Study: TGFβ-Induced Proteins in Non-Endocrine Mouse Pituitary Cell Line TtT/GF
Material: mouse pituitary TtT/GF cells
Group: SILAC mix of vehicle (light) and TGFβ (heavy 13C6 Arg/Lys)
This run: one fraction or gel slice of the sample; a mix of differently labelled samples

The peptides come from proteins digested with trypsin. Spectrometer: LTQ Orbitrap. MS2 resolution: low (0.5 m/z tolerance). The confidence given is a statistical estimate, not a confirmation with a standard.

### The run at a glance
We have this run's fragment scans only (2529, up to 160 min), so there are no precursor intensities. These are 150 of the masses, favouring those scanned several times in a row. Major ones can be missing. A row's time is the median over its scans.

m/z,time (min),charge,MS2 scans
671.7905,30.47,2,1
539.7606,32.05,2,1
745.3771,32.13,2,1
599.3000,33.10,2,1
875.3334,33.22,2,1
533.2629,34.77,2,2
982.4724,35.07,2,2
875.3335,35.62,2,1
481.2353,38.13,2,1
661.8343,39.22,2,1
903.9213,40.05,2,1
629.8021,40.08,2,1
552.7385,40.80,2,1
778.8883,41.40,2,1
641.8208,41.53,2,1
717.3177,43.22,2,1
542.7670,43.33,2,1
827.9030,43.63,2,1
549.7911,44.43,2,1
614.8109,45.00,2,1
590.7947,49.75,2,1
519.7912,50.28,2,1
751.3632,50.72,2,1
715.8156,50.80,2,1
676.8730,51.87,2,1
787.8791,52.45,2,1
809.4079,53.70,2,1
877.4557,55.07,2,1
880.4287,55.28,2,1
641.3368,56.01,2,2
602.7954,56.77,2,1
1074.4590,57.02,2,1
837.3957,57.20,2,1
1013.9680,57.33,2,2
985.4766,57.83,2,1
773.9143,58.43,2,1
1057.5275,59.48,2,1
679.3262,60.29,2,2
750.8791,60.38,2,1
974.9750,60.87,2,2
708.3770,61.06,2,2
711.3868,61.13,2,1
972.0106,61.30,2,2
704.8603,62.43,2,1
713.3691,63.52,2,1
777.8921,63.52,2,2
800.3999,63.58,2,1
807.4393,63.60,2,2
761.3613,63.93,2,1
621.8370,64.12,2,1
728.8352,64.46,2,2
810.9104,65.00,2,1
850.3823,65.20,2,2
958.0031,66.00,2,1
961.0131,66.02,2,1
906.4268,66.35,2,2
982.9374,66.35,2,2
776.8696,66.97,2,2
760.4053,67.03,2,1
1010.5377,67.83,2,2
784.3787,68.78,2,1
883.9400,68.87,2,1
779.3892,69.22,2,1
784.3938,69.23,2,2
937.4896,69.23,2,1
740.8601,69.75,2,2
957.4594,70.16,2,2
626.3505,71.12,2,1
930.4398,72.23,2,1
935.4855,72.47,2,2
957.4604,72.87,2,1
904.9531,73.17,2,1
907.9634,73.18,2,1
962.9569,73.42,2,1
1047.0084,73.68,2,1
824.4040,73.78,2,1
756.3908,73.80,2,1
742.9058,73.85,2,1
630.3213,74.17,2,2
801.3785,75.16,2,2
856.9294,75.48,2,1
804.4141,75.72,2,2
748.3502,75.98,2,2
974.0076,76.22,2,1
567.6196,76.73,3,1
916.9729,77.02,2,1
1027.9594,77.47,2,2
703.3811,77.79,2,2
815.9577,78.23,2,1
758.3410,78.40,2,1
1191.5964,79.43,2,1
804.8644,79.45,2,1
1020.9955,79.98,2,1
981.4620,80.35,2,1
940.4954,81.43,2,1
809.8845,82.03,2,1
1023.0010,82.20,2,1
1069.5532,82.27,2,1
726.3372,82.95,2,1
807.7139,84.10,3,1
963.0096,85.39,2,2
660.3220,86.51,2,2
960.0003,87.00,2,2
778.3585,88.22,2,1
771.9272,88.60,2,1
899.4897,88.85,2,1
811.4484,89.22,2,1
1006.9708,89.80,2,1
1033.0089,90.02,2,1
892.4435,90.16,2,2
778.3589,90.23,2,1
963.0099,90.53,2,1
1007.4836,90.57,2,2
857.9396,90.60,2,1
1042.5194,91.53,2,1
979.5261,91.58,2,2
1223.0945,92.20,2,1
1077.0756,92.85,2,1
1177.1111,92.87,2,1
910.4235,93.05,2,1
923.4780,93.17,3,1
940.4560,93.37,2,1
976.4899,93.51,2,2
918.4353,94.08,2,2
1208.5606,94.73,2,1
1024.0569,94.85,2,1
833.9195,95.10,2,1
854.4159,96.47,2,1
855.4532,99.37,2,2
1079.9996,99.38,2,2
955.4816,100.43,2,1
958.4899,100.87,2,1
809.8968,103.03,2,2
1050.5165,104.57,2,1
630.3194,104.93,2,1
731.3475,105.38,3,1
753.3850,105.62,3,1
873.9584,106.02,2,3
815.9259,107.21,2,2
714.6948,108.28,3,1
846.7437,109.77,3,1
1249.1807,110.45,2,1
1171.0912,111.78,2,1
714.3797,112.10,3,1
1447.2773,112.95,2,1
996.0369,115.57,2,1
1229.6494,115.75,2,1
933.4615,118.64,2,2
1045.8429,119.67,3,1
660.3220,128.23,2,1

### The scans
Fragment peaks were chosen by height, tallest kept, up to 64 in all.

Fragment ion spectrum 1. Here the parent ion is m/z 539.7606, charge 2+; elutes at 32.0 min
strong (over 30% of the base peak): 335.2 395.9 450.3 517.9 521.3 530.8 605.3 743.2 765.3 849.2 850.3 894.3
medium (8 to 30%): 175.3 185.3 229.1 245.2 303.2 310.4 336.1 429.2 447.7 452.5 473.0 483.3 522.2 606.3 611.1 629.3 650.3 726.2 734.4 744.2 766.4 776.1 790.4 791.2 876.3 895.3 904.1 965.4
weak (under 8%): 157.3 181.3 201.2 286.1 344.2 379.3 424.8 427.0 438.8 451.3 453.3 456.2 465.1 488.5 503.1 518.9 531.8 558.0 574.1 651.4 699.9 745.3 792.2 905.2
Annotated peaks:
303.2 → y2 +QR
450.3 → y3 +F
521.3 → y4 +A
650.3 → y5 +E
765.3 → y6 +D
894.3 → y7 +E
447.7 → y7^2
965.4 → y8 +A
483.3 → y8^2
185.3 → b2 +LA
429.2 → b4 +ED
629.3 → b6 +EA
876.3 → y7-H2O or a8
530.8 → p-H2O^2
451.3 → y3+i
522.2 → y4+i
651.4 → y5+i
766.4 → y6+i
895.3 → y7+i
Ranking:
#1 LAEDEAFQR, almost certain
Protein: Plectin (Plec, Q9QXS1)

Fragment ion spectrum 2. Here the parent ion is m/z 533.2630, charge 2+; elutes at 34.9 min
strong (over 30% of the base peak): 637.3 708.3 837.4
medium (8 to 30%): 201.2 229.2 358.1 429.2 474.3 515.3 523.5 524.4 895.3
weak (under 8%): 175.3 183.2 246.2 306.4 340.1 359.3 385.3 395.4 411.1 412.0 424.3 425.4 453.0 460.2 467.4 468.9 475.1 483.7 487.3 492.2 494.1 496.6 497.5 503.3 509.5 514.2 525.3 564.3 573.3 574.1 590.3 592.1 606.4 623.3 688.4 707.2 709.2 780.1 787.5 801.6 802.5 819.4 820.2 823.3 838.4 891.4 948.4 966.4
Annotated peaks:
246.2 → y2 +AR
359.3 → y3 +L
474.3 → y4 +D
637.3 → y5 +Y
708.3 → y6 +A
837.4 → y7 +E
966.4 → y8 +E
358.1 → b3 +VEE
429.2 → b4 +A
592.1 → b5 +Y
707.2 → b6 +D
891.4 → b8 +LA
819.4 → y7-H2O
574.1 → b5-H2O
201.2 → a2
709.2 → y6+i
838.4 → y7+i
Ranking:
#1 VEEAYDLAR, almost certain
Protein: Proteasome subunit beta type-5 (Psmb5, O55234)

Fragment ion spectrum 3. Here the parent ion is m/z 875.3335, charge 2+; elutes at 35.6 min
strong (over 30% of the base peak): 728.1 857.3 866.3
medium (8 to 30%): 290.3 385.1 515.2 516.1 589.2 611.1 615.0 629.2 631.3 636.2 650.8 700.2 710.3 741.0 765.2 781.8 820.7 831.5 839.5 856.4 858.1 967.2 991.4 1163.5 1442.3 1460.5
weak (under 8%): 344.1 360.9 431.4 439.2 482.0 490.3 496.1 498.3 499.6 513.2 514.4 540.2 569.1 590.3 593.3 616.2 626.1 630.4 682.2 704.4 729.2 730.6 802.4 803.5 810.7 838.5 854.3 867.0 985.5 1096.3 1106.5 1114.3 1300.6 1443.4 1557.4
Annotated peaks:
636.2 → y5
765.2 → y6 +E
991.4 → y8 +LL
496.1 → y8^2
1106.5 → y9 +D
1163.5 → y10 +G
1300.6 → y11 +H
650.8 → y11^2
985.5 → b8
1114.3 → b9 +E
569.1 → b4-H2O
626.1 → b5-H2O
854.3 → b7-H2O
290.3 → y2 or b2
1460.5 → b12 or y12
866.3 → p-H2O^2
Ranking:
#1 EC[+57.0215]C[+57.0215]HGDLLEC[+57.0215]ADDR, almost certain
Protein: Albumin (ALB, P02769, Bos taurus), a common contaminant

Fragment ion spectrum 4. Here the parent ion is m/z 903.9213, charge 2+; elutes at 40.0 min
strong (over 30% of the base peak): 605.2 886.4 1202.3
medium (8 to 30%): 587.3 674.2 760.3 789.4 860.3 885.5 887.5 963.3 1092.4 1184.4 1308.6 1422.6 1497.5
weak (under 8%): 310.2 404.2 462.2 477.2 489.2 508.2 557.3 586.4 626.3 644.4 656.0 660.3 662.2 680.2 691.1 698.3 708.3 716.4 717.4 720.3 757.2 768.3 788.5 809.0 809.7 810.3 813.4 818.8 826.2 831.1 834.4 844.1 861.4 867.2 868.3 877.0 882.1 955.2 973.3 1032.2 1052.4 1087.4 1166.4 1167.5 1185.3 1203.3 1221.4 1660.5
Annotated peaks:
310.2 → y2 +YK
508.2 → y4 +PT
605.2 → y5 +P
720.3 → y6 +D
834.4 → y7 +N
963.3 → y8 +E
1092.4 → y9 +E
1221.4 → y10 +E
1308.6 → y11 +S
1422.6 → y12 +N
768.3 → y13^2 +L
818.8 → y14^2 +T
586.4 → b6
973.3 → b9 +EEE
1087.4 → b10 +N
1202.3 → b11 +D
1497.5 → b14 +PPT
1660.5 → b15 +Y
587.3 → y5-H2O
698.3 → b7-NH3
826.2 → b8-H2O
1184.4 → b11-H2O
Ranking:
#1 VATLNSEEENDPPTYK, almost certain
Protein: Vigilin (Hdlbp, Q8VDJ3)

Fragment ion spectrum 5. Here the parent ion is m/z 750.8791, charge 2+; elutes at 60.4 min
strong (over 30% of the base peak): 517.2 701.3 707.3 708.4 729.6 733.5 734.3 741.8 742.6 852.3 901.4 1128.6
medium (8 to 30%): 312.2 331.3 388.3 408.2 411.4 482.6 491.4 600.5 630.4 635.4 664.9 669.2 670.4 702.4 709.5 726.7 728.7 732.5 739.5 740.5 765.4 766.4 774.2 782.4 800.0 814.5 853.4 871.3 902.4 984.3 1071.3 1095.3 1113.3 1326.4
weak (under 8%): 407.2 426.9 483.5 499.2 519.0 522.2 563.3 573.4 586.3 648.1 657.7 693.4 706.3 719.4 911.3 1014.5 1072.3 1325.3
Annotated peaks:
331.3 → y3 +PSK
388.3 → y4 +G
517.2 → y5 +E
630.4 → y6 +I
701.3 → y7 +A
814.5 → y8 +L
901.4 → y9 +S
1014.5 → y10 +L
1128.6 → y12 +GG
657.7 → y14^2 +GE
693.4 → y15^2 +A
871.3 → b10
984.3 → b11 +I
1113.3 → b12 +E
499.2 → y5-H2O
669.2 → b8-H2O
782.4 → b9-H2O
741.8 → p-H2O^2
702.4 → y7+i
902.4 → y9+i
Ranking:
#1 DAGEGGLSLAIEGPSK, almost certain
Protein: Filamin-A (Flna, Q8BTM8)

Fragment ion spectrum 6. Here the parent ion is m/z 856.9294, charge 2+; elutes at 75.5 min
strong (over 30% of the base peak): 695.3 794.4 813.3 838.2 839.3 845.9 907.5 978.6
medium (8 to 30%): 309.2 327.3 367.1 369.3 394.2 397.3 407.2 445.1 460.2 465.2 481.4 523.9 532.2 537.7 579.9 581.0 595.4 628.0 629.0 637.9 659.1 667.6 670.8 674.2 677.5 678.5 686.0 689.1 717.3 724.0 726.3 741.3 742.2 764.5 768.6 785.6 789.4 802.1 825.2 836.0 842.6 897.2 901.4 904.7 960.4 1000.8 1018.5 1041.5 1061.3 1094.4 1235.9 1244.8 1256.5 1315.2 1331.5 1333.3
Annotated peaks:
481.4 → y4
695.3 → y6 +DV
794.4 → y7 +V
907.5 → y8 +I
978.6 → y9 +A
726.3 → y13^2
1018.5 → b10
1331.5 → b13 +DVV
460.2 → b5-H2O
717.3 → b7-H2O
789.4 → b8-NH3
901.4 → b9-H2O
Ranking:
#1 GFGTDEQAIVDVVSNR[+6.0201], almost certain
Protein: Annexin A7 (Anxa7, Q07076)

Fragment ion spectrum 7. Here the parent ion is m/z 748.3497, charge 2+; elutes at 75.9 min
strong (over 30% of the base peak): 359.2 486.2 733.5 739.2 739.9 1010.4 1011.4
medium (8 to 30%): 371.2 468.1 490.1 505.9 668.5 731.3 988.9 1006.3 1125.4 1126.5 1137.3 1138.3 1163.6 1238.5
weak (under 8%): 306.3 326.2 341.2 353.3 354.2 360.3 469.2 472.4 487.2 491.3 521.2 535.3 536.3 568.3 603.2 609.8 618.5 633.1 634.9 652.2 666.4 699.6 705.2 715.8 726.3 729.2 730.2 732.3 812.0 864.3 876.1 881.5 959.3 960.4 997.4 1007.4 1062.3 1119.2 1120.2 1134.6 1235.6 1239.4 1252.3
Annotated peaks:
359.2 → y3 +PDK
490.1 → y4 +M
603.2 → y5 +I
1010.4 → y8 +PYF
505.9 → y8^2
1125.4 → y9 +D
1238.5 → y10 +L
668.5 → y11^2 +P
371.2 → b3 +C[+57.0215]PL
486.2 → b4 +D
1006.3 → b8
1137.3 → b9 +M
341.2 → y3-H2O
468.1 → b4-H2O
739.2 → p-H2O^2
360.3 → y3+i
469.2 → b4-H2O+i
487.2 → b4+i
491.3 → y4+i
1007.4 → b8+i
1011.4 → y8+i
1126.5 → y9+i
1138.3 → b9+i
1239.4 → y10+i
Ranking:
#1 C[+57.0215]PLDPYFIMPDK, almost certain
Protein: DNA replication licensing factor MCM5 (Mcm5, P49718)

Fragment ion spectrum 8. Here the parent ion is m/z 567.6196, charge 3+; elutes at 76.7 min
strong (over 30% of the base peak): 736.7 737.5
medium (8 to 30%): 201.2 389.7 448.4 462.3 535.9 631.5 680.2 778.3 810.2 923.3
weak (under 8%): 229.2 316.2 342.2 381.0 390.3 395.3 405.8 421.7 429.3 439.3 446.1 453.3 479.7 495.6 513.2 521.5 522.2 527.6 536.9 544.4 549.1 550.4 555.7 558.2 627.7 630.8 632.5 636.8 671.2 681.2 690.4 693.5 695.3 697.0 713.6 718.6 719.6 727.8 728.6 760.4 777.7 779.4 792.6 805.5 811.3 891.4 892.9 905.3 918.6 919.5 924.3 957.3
Annotated peaks:
544.4 → y4
631.5 → y5 +S
778.3 → y6 +F
389.7 → y6^2
891.4 → y7 +L
680.2 → y11^2
736.7 → y12^2 +I
229.2 → b2 +DL
342.2 → b3 +I
810.2 → b7
923.3 → b8 +L
462.3 → b8^2
535.9 → b9^2 +F
693.5 → b12^2 +SDI
201.2 → a2
632.5 → y5+i
779.4 → y6+i
811.3 → b7+i
924.3 → b8+i
Ranking:
#1 DLISHDELFSDIYK[+6.0201], almost certain
Protein: Translationally-controlled tumor protein (Tpt1, P63028)

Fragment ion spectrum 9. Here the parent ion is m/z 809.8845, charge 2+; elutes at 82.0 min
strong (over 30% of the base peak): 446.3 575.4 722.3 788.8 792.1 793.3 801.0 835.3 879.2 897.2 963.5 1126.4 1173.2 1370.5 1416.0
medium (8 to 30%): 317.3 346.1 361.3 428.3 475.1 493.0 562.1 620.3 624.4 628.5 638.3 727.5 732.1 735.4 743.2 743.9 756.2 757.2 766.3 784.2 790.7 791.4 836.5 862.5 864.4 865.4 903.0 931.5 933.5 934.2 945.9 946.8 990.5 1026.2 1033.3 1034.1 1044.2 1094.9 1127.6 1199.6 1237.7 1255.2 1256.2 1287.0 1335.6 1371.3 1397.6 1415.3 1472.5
Annotated peaks:
317.3 → y3 +LGK
446.3 → y4 +E
575.4 → y5 +E
722.3 → y6 +F
835.3 → y7 +L
963.5 → y8 +Q
1126.4 → y9 +Y
1255.2 → y10 +E
628.5 → y10^2
1370.5 → y11 +D
493.0 → b4
784.2 → b6 +YQ
897.2 → b7 +L
1044.2 → b8 +F
1173.2 → b9 +E
1472.5 → b12 +ELG
346.1 → b3-H2O
475.1 → b4-H2O
638.3 → b5-H2O
879.2 → b7-H2O
1026.2 → b8-H2O
1397.6 → b11-H2O
801.0 → p-H2O^2
836.5 → y7+i
1127.6 → y9+i
1371.3 → y11+i
Ranking:
#1 FTDEYQLFEELGK, almost certain
Protein: Calcium/calmodulin-dependent protein kinase type II subunit delta (Camk2d, Q6PHZ2)

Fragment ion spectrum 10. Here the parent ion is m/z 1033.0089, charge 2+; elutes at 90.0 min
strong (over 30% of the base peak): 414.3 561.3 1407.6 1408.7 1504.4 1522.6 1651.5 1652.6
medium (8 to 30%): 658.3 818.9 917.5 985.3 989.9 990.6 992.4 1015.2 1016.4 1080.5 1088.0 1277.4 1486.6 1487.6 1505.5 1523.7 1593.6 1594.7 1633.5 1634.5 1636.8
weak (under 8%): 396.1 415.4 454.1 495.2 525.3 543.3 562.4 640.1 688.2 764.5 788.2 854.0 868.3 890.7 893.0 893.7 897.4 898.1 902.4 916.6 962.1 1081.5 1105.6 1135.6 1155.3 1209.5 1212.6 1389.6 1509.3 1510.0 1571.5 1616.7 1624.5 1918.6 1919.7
Annotated peaks:
414.3 → y4
561.3 → y5 +F
788.2 → y7 +NL
917.5 → y8 +E
1080.5 → y9 +Y
1209.5 → y10 +E
1407.6 → y12 +PT
1522.6 → y13 +D
1593.6 → y14 +A
854.0 → y15^2 +L
897.4 → y16^2 +S
962.1 → y17^2 +E
658.3 → b7
985.3 → b10 +PTE
1277.4 → b12 +YE
1504.4 → b14 +NL
1651.5 → b15 +F
396.1 → y4-H2O
1389.6 → y12-H2O
454.1 → b5-H2O
525.3 → b6-H2O
640.1 → b7-H2O
1486.6 → b14-H2O
1633.5 → b15-H2O
415.4 → y4+i
562.4 → y5+i
1081.5 → y9+i
1408.7 → y12+i
1505.5 → b14+i
1523.7 → y13+i
1594.7 → y14+i
1634.5 → b15-H2O+i
1652.6 → b15+i
Ranking:
#1 AAESLADPTEYENLFPGLK, almost certain
Protein: Coatomer subunit beta' (Copb2, O55029)

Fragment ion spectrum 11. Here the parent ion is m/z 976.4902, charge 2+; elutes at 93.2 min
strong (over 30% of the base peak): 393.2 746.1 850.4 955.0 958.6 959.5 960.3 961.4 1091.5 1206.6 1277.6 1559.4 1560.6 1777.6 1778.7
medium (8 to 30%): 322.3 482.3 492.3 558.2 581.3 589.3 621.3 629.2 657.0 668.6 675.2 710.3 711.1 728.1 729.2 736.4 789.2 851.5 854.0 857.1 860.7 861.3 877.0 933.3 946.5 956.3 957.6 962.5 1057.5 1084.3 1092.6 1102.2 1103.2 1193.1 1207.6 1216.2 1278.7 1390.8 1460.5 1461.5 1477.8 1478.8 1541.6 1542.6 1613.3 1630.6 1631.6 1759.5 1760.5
Annotated peaks:
322.3 → y2 +FR
393.2 → y3 +A
492.3 → y4 +V
621.3 → y5 +E
736.4 → y6 +D
850.4 → y7 +N
1091.5 → y9 +LQ
1206.6 → y10 +D
1277.6 → y11 +A
1390.8 → y12 +L
1477.8 → y13 +S
675.2 → b6
746.1 → b7 +A
861.3 → b8 +D
1460.5 → b13
1630.6 → b15 +VA
1777.6 → b16 +F
1541.6 → b14-H2O
946.5 → a9
851.5 → y7+i
1092.6 → y9+i
1207.6 → y10+i
1278.7 → y11+i
1461.5 → b13+i
1478.8 → y13+i
1631.6 → b15+i
1778.7 → b16+i
Ranking:
#1 VFEVSLADLQNDEVAFR, almost certain
Protein: Small ribosomal subunit protein eS1 (Rps3a, P97351)

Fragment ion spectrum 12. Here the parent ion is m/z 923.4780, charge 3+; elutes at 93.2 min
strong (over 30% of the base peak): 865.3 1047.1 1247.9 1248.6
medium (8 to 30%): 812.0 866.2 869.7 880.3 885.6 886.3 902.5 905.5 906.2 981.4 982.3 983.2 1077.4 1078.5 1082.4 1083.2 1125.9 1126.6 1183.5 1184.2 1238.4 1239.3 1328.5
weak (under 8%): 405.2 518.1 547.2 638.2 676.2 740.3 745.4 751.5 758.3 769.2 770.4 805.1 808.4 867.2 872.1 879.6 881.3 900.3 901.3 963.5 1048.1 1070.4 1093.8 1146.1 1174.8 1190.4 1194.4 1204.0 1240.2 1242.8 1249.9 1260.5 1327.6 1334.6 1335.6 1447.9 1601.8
Annotated peaks:
1093.8 → y9
812.0 → y14^2
869.7 → y15^2 +D
982.3 → y17^2 +IL
1047.1 → y18^2 +E
1082.4 → y19^2 +A
1125.9 → y20^2 +S
1183.5 → y21^2 +D
1248.6 → y22^2 +E
1328.5 → y23^2 +C[+57.0215]
518.1 → b4
676.2 → b6 +SA
1174.8 → y21-H2O^2
1239.3 → y22-H2O^2
Ranking:
#1 IC[+57.0215]EDSAEILDSDVLDR[+6.0201]PLNIMIPK[+6.0201], almost certain
Protein: Transportin-1 (Tnpo1, Q8BFY9)

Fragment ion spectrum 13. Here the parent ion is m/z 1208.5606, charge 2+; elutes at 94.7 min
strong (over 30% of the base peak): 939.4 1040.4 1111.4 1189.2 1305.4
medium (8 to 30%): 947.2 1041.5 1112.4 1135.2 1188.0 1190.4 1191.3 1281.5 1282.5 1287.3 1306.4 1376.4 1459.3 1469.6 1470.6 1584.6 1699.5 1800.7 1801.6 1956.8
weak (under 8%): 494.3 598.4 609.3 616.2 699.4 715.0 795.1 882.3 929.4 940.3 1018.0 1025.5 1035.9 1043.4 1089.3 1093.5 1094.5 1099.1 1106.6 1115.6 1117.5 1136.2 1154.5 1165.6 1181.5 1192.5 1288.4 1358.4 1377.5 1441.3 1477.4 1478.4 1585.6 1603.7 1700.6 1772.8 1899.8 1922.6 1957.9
Annotated peaks:
494.3 → y4
609.3 → y5 +D
795.1 → y6 +W
882.3 → y7 +S
939.4 → y8 +G
1040.4 → y9 +T
1111.4 → y10 +A
1281.5 → y12 +AV
1469.6 → y14 +GM
1584.6 → y15 +D
1699.5 → y16 +D
1800.7 → y17 +T
1899.8 → y18 +V
1956.8 → y19 +G
616.2 → b6
947.2 → b9 +TDD
1135.2 → b11 +GM
1305.4 → b13 +AV
1376.4 → b14 +A
1477.4 → b15 +T
1922.6 → b19
1093.5 → y10-H2O
699.4 → b7-H2O
1117.5 → b11-H2O
1287.3 → b13-H2O
1358.4 → b14-H2O
940.3 → y8+i
1041.5 → y9+i
1094.5 → y10-H2O+i
1112.4 → y10+i
1136.2 → b11+i
1282.5 → y12+i
1306.4 → b13+i
1377.5 → b14+i
1470.6 → y14+i
1478.4 → b15+i
1585.6 → y15+i
1700.6 → y16+i
1801.6 → y17+i
1957.9 → y19+i
Ranking:
#1 VSC[+57.0215]LGVTDDGMAVATGSWDSFLK, almost certain
Protein: Guanine nucleotide-binding protein G(I)/G(S)/G(T) subunit beta-2 (Gnb2, P62880) (or a close relative)

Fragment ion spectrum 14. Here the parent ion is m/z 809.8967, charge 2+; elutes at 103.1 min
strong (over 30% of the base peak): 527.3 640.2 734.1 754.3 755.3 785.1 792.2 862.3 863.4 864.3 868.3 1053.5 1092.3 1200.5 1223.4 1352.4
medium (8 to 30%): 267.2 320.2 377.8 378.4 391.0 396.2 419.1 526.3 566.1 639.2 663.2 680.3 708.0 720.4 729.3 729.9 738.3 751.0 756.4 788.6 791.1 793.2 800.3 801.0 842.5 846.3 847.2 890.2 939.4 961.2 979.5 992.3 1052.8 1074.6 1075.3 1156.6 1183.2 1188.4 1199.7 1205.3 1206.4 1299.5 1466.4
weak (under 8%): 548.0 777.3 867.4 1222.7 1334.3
Annotated peaks:
267.2 → y2 +NK[+6.0201]
396.2 → y3 +E
640.2 → y5 +LM
755.3 → y6 +D
868.3 → y7 +L
939.4 → y8 +A
1053.5 → y9 +N
1200.5 → y10 +F
1299.5 → y11 +V
708.0 → y12^2 +D
320.2 → b3 +GFD
419.1 → b4 +V
566.1 → b5 +F
680.3 → b6 +N
864.3 → b8 +AL
979.5 → b9 +D
1092.3 → b10 +L
1223.4 → b11 +M
1352.4 → b12 +E
1466.4 → b13 +N
738.3 → y6-NH3
548.0 → b5-H2O
663.2 → b6-NH3
846.3 → b8-H2O
847.2 → b8-NH3
1074.6 → b10-H2O
1206.4 → b11-NH3
1334.3 → b12-H2O
391.0 → a4
527.3 → y4 or y9^2
801.0 → p-H2O^2
756.4 → y6+i
Ranking:
#1 GFDVFNALDLMENK[+6.0201], almost certain
Protein: Glycylpeptide N-tetradecanoyltransferase 1 (Nmt1, O70310) (or a close relative)

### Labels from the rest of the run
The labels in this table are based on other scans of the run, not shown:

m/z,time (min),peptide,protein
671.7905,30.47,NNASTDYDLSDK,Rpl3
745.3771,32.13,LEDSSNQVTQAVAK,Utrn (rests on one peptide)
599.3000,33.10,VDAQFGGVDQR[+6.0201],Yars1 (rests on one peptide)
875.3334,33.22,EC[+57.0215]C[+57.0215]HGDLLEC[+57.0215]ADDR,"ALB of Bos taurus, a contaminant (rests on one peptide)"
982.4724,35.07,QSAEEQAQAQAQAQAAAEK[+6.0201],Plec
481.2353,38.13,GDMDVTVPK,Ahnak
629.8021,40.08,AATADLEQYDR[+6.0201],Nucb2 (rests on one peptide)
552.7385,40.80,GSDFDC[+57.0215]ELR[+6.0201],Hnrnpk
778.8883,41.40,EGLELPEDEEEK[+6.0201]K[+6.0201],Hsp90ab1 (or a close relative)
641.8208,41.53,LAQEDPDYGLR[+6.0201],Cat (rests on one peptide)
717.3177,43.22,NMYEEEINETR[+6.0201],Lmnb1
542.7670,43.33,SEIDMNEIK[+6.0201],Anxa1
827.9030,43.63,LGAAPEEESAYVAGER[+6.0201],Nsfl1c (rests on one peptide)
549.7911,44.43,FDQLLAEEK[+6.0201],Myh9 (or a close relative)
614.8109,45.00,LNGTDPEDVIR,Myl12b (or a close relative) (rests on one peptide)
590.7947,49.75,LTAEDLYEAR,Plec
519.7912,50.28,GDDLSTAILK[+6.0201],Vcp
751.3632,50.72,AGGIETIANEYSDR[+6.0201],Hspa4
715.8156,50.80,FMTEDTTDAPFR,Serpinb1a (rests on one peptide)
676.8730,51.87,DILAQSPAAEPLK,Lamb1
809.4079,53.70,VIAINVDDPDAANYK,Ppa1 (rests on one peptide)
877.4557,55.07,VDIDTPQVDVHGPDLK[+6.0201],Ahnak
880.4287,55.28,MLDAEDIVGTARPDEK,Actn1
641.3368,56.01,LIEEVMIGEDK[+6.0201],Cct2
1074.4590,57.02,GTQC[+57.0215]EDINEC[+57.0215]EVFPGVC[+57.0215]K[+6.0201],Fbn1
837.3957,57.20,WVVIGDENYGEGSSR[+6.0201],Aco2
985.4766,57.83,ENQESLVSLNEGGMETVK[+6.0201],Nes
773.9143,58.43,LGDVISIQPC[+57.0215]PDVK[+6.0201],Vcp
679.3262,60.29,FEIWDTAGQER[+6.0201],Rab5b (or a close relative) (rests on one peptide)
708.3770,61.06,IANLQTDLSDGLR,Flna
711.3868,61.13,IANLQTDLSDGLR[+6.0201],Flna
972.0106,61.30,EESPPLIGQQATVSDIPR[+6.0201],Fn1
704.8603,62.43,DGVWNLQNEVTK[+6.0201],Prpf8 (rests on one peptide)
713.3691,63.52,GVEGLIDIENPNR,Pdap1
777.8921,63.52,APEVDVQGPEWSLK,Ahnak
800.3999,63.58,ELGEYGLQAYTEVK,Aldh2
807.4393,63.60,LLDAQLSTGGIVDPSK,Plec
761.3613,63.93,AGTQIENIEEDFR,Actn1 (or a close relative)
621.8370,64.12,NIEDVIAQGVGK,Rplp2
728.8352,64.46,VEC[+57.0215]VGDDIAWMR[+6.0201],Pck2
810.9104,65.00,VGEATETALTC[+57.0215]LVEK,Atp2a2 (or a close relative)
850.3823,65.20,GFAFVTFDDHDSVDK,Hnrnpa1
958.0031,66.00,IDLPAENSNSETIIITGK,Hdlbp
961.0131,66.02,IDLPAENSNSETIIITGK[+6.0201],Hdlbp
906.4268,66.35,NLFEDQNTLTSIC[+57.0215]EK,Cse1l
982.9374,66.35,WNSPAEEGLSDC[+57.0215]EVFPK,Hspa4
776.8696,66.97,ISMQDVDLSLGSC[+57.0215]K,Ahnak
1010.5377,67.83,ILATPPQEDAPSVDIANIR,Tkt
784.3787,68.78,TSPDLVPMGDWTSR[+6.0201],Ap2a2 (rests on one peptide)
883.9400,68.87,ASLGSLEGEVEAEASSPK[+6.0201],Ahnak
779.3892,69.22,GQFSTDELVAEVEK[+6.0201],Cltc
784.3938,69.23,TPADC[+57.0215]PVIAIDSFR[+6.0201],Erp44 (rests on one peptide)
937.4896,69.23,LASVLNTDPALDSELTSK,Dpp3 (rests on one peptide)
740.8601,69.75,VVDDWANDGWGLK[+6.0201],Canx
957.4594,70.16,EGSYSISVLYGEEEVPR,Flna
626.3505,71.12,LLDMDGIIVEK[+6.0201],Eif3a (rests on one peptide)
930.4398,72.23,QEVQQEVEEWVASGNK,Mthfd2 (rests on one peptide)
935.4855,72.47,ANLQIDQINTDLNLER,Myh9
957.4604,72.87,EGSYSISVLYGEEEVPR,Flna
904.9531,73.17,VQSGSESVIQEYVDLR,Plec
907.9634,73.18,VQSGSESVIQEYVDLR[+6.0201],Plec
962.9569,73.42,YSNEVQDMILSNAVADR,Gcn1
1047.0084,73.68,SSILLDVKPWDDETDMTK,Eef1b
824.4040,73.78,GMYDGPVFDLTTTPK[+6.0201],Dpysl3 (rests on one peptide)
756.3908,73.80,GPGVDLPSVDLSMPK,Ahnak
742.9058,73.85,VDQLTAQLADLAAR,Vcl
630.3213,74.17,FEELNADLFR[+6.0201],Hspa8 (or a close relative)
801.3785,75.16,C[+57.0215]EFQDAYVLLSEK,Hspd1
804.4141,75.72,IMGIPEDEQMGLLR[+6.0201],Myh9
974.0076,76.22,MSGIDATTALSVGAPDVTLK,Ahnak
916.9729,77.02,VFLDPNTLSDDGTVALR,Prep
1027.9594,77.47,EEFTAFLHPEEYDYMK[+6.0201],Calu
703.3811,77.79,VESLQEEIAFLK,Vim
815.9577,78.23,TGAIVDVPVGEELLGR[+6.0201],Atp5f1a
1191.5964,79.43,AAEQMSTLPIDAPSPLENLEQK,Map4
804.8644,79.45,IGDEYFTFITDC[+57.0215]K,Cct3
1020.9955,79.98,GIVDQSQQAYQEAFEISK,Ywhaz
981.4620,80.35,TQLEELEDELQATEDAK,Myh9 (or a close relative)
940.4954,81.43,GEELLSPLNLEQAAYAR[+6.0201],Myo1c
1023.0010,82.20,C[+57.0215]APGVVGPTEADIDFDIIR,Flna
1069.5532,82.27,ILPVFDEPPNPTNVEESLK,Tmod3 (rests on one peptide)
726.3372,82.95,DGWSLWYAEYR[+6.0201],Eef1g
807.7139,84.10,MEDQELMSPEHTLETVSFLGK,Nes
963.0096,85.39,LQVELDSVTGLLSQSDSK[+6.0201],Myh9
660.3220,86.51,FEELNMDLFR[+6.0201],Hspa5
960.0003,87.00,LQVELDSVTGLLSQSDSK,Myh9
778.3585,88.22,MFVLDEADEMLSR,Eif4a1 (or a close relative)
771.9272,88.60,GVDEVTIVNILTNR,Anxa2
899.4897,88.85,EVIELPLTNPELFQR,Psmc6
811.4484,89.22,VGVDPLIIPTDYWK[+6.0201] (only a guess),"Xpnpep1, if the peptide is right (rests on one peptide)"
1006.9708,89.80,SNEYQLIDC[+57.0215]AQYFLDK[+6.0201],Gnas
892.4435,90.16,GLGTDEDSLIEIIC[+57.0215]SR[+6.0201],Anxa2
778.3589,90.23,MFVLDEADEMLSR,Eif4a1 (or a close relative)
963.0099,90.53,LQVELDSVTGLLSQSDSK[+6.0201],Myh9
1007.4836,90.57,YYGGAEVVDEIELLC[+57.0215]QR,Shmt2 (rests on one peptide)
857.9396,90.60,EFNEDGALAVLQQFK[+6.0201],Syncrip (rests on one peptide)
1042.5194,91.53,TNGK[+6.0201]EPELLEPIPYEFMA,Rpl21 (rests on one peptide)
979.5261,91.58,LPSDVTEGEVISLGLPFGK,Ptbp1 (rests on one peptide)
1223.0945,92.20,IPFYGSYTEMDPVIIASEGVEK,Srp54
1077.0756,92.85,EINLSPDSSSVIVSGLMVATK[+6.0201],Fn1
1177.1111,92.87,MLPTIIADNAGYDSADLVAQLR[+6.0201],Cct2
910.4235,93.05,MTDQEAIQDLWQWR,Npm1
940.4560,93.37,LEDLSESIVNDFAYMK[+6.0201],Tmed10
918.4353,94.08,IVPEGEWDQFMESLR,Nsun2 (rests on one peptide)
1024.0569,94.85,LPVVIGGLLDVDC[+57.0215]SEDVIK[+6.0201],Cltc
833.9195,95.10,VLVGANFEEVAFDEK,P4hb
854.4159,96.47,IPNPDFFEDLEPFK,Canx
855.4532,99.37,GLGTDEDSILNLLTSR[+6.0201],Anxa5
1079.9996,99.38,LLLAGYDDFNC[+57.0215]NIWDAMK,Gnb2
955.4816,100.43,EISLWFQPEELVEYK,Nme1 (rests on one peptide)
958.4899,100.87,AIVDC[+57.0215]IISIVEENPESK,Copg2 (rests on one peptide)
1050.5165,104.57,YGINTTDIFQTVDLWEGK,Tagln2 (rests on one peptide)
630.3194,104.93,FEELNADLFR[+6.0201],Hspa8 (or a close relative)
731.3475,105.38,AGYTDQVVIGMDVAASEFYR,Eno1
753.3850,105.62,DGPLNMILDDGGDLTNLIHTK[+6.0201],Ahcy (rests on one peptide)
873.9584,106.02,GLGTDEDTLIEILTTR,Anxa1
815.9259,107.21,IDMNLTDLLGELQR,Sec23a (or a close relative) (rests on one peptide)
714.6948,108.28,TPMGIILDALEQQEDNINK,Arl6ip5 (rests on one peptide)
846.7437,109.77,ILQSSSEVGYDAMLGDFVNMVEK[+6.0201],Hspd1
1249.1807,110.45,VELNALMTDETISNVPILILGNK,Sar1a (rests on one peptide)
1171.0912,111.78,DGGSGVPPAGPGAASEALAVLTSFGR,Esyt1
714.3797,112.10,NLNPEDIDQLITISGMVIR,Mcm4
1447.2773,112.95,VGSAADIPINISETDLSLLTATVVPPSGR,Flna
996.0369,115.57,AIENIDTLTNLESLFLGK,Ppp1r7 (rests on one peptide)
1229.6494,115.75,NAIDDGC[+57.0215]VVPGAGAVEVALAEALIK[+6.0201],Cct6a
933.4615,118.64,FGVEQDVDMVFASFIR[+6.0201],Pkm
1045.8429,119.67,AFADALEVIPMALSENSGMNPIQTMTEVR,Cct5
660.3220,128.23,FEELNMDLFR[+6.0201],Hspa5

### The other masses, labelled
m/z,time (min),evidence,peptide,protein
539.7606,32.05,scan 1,LAEDEAFQR,Plec
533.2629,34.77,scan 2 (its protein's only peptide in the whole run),VEEAYDLAR,Psmb5 (rests on one peptide)
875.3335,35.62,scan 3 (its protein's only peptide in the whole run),EC[+57.0215]C[+57.0215]HGDLLEC[+57.0215]ADDR,"ALB of Bos taurus, a contaminant (rests on one peptide)"
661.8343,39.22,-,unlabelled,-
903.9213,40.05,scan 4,VATLNSEEENDPPTYK,Hdlbp
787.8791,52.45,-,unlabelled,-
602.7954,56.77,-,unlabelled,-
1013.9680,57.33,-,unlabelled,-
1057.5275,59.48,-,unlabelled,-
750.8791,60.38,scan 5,DAGEGGLSLAIEGPSK,Flna
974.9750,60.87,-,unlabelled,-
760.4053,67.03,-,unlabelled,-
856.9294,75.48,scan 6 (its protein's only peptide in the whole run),GFGTDEQAIVDVVSNR[+6.0201],Anxa7 (rests on one peptide)
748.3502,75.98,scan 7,C[+57.0215]PLDPYFIMPDK,Mcm5
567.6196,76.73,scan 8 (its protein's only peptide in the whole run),DLISHDELFSDIYK[+6.0201],Tpt1 (rests on one peptide)
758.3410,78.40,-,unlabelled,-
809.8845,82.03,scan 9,FTDEYQLFEELGK,Camk2d
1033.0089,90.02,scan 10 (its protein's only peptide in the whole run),AAESLADPTEYENLFPGLK,Copb2 (rests on one peptide)
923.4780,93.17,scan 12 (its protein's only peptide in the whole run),IC[+57.0215]EDSAEILDSDVLDR[+6.0201]PLNIMIPK[+6.0201],Tnpo1 (rests on one peptide)
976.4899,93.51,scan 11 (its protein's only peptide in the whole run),VFEVSLADLQNDEVAFR,Rps3a (rests on one peptide)
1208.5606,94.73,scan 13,VSC[+57.0215]LGVTDDGMAVATGSWDSFLK,Gnb2 (or a close relative)
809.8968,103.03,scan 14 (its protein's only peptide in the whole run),GFDVFNALDLMENK[+6.0201],Nmt1 (or a close relative) (rests on one peptide)

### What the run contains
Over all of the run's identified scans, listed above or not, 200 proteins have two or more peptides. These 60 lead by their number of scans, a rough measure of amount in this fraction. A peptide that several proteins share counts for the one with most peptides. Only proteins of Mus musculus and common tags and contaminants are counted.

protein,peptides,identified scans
"Actin, cytoplasmic 2 (Actg1, P63260) (or a close relative)",4,166
"Vimentin (Vim, P20152)",7,83
"Pyruvate kinase PKM (Pkm, P52480)",8,81
"Endoplasmin (Hsp90b1, P08113)",2,58
"Alpha-enolase (Eno1, P17182)",3,57
"Myosin-9 (Myh9, Q8VDD5)",19,42
"AHNAK nucleoprotein (Ahnak, E9Q616)",28,41
"Plectin (Plec, Q9QXS1)",19,38
"Heat shock protein HSP 90-beta (Hsp90ab1, P11499)",8,28
"Filamin-A (Flna, Q8BTM8)",13,27
"Heat shock cognate 71 kDa protein (Hspa8, P63017)",4,25
"Endoplasmic reticulum chaperone BiP (Hspa5, P20029)",7,22
"Protein disulfide-isomerase (P4hb, P09103)",4,21
"Alpha-actinin-1 (Actn1, Q7TPR4)",9,19
"Annexin A1 (Anxa1, P10107)",4,18
"Elongation factor 2 (Eef2, P58252)",8,17
"60 kDa heat shock protein, mitochondrial (Hspd1, P63038)",7,17
"Heterogeneous nuclear ribonucleoprotein A1 (Hnrnpa1, P49312)",4,15
"Peptidyl-prolyl cis-trans isomerase A (Ppia, P17742)",2,15
"Nestin (Nes, Q6P5H2)",7,14
"Prelamin-A/C (Lmna, P48678)",6,14
"14-3-3 protein zeta/delta (Ywhaz, P63101)",5,13
"Clathrin heavy chain 1 (Cltc, Q68FD5)",8,12
"Talin-1 (Tln1, P26039)",8,11
"Transitional endoplasmic reticulum ATPase (Vcp, Q01853)",7,11
"Vinculin (Vcl, Q64727)",6,11
"T-complex protein 1 subunit beta (Cct2, P80314)",5,11
"Tubulin beta-5 chain (Tubb5, P99024)",3,11
"Phosphoglycerate kinase 1 (Pgk1, P09411)",2,11
"Tropomyosin alpha-1 chain (Tpm1, P58771)",5,10
"Calnexin (Canx, P35564)",4,10
"Importin-5 (Ipo5, Q8BKC5)",5,9
"Fibronectin (Fn1, P11276)",5,9
"Leucine--tRNA ligase, cytoplasmic (Lars1, Q8BMJ2)",5,8
"Annexin A4 (Anxa4, P97429)",5,8
"14-3-3 protein theta (Ywhaq, P68254)",4,8
"Tubulin alpha-1A chain (Tuba1a, P68369) (or a close relative)",4,8
"Heat shock protein HSP 90-alpha (Hsp90aa1, P07901)",3,8
"Filamin-B (Flnb, Q80X90)",6,7
"Vigilin (Hdlbp, Q8VDJ3)",5,7
"Alpha-actinin-4 (Actn4, P57780)",5,7
"ATP synthase F(1) complex subunit alpha, mitochondrial (Atp5f1a, Q03265)",5,7
"Hypoxia up-regulated protein 1 (Hyou1, Q9JKR6)",4,7
"Staphylococcal nuclease domain-containing protein 1 (Snd1, Q78PY7)",4,7
"Annexin A2 (Anxa2, P07356)",4,7
"Caveolae-associated protein 1 (Cavin1, O54724)",4,7
"Heat shock 70 kDa protein 4 (Hspa4, Q61316)",4,7
"Nucleophosmin (Npm1, Q61937)",2,7
"Prolow-density lipoprotein receptor-related protein 1 (Lrp1, Q91ZX7)",5,6
"Ras GTPase-activating-like protein IQGAP1 (Iqgap1, Q9JKF1)",4,6
"Fatty acid synthase (Fasn, P19096)",4,6
"T-complex protein 1 subunit alpha (Tcp1, P11983)",4,6
"Phosphoenolpyruvate carboxykinase [GTP], mitochondrial (Pck2, Q8BH04)",3,6
"Extended synaptotagmin-1 (Esyt1, Q3U7R1)",3,6
"Ubiquitin-like modifier-activating enzyme 1 (Uba1, Q02053)",3,6
"Spectrin beta chain, non-erythrocytic 1 (Sptbn1, Q62261)",5,5
"Tryptophan--tRNA ligase, cytoplasmic (Wars1, P32921)",4,5
"Stalled ribosome sensor GCN1 (Gcn1, E9PVA8)",4,5
"26S proteasome regulatory subunit 8 (Psmc5, P62196)",4,5
"Sarcoplasmic/endoplasmic reticulum calcium ATPase 2 (Atp2a2, O55143)",4,5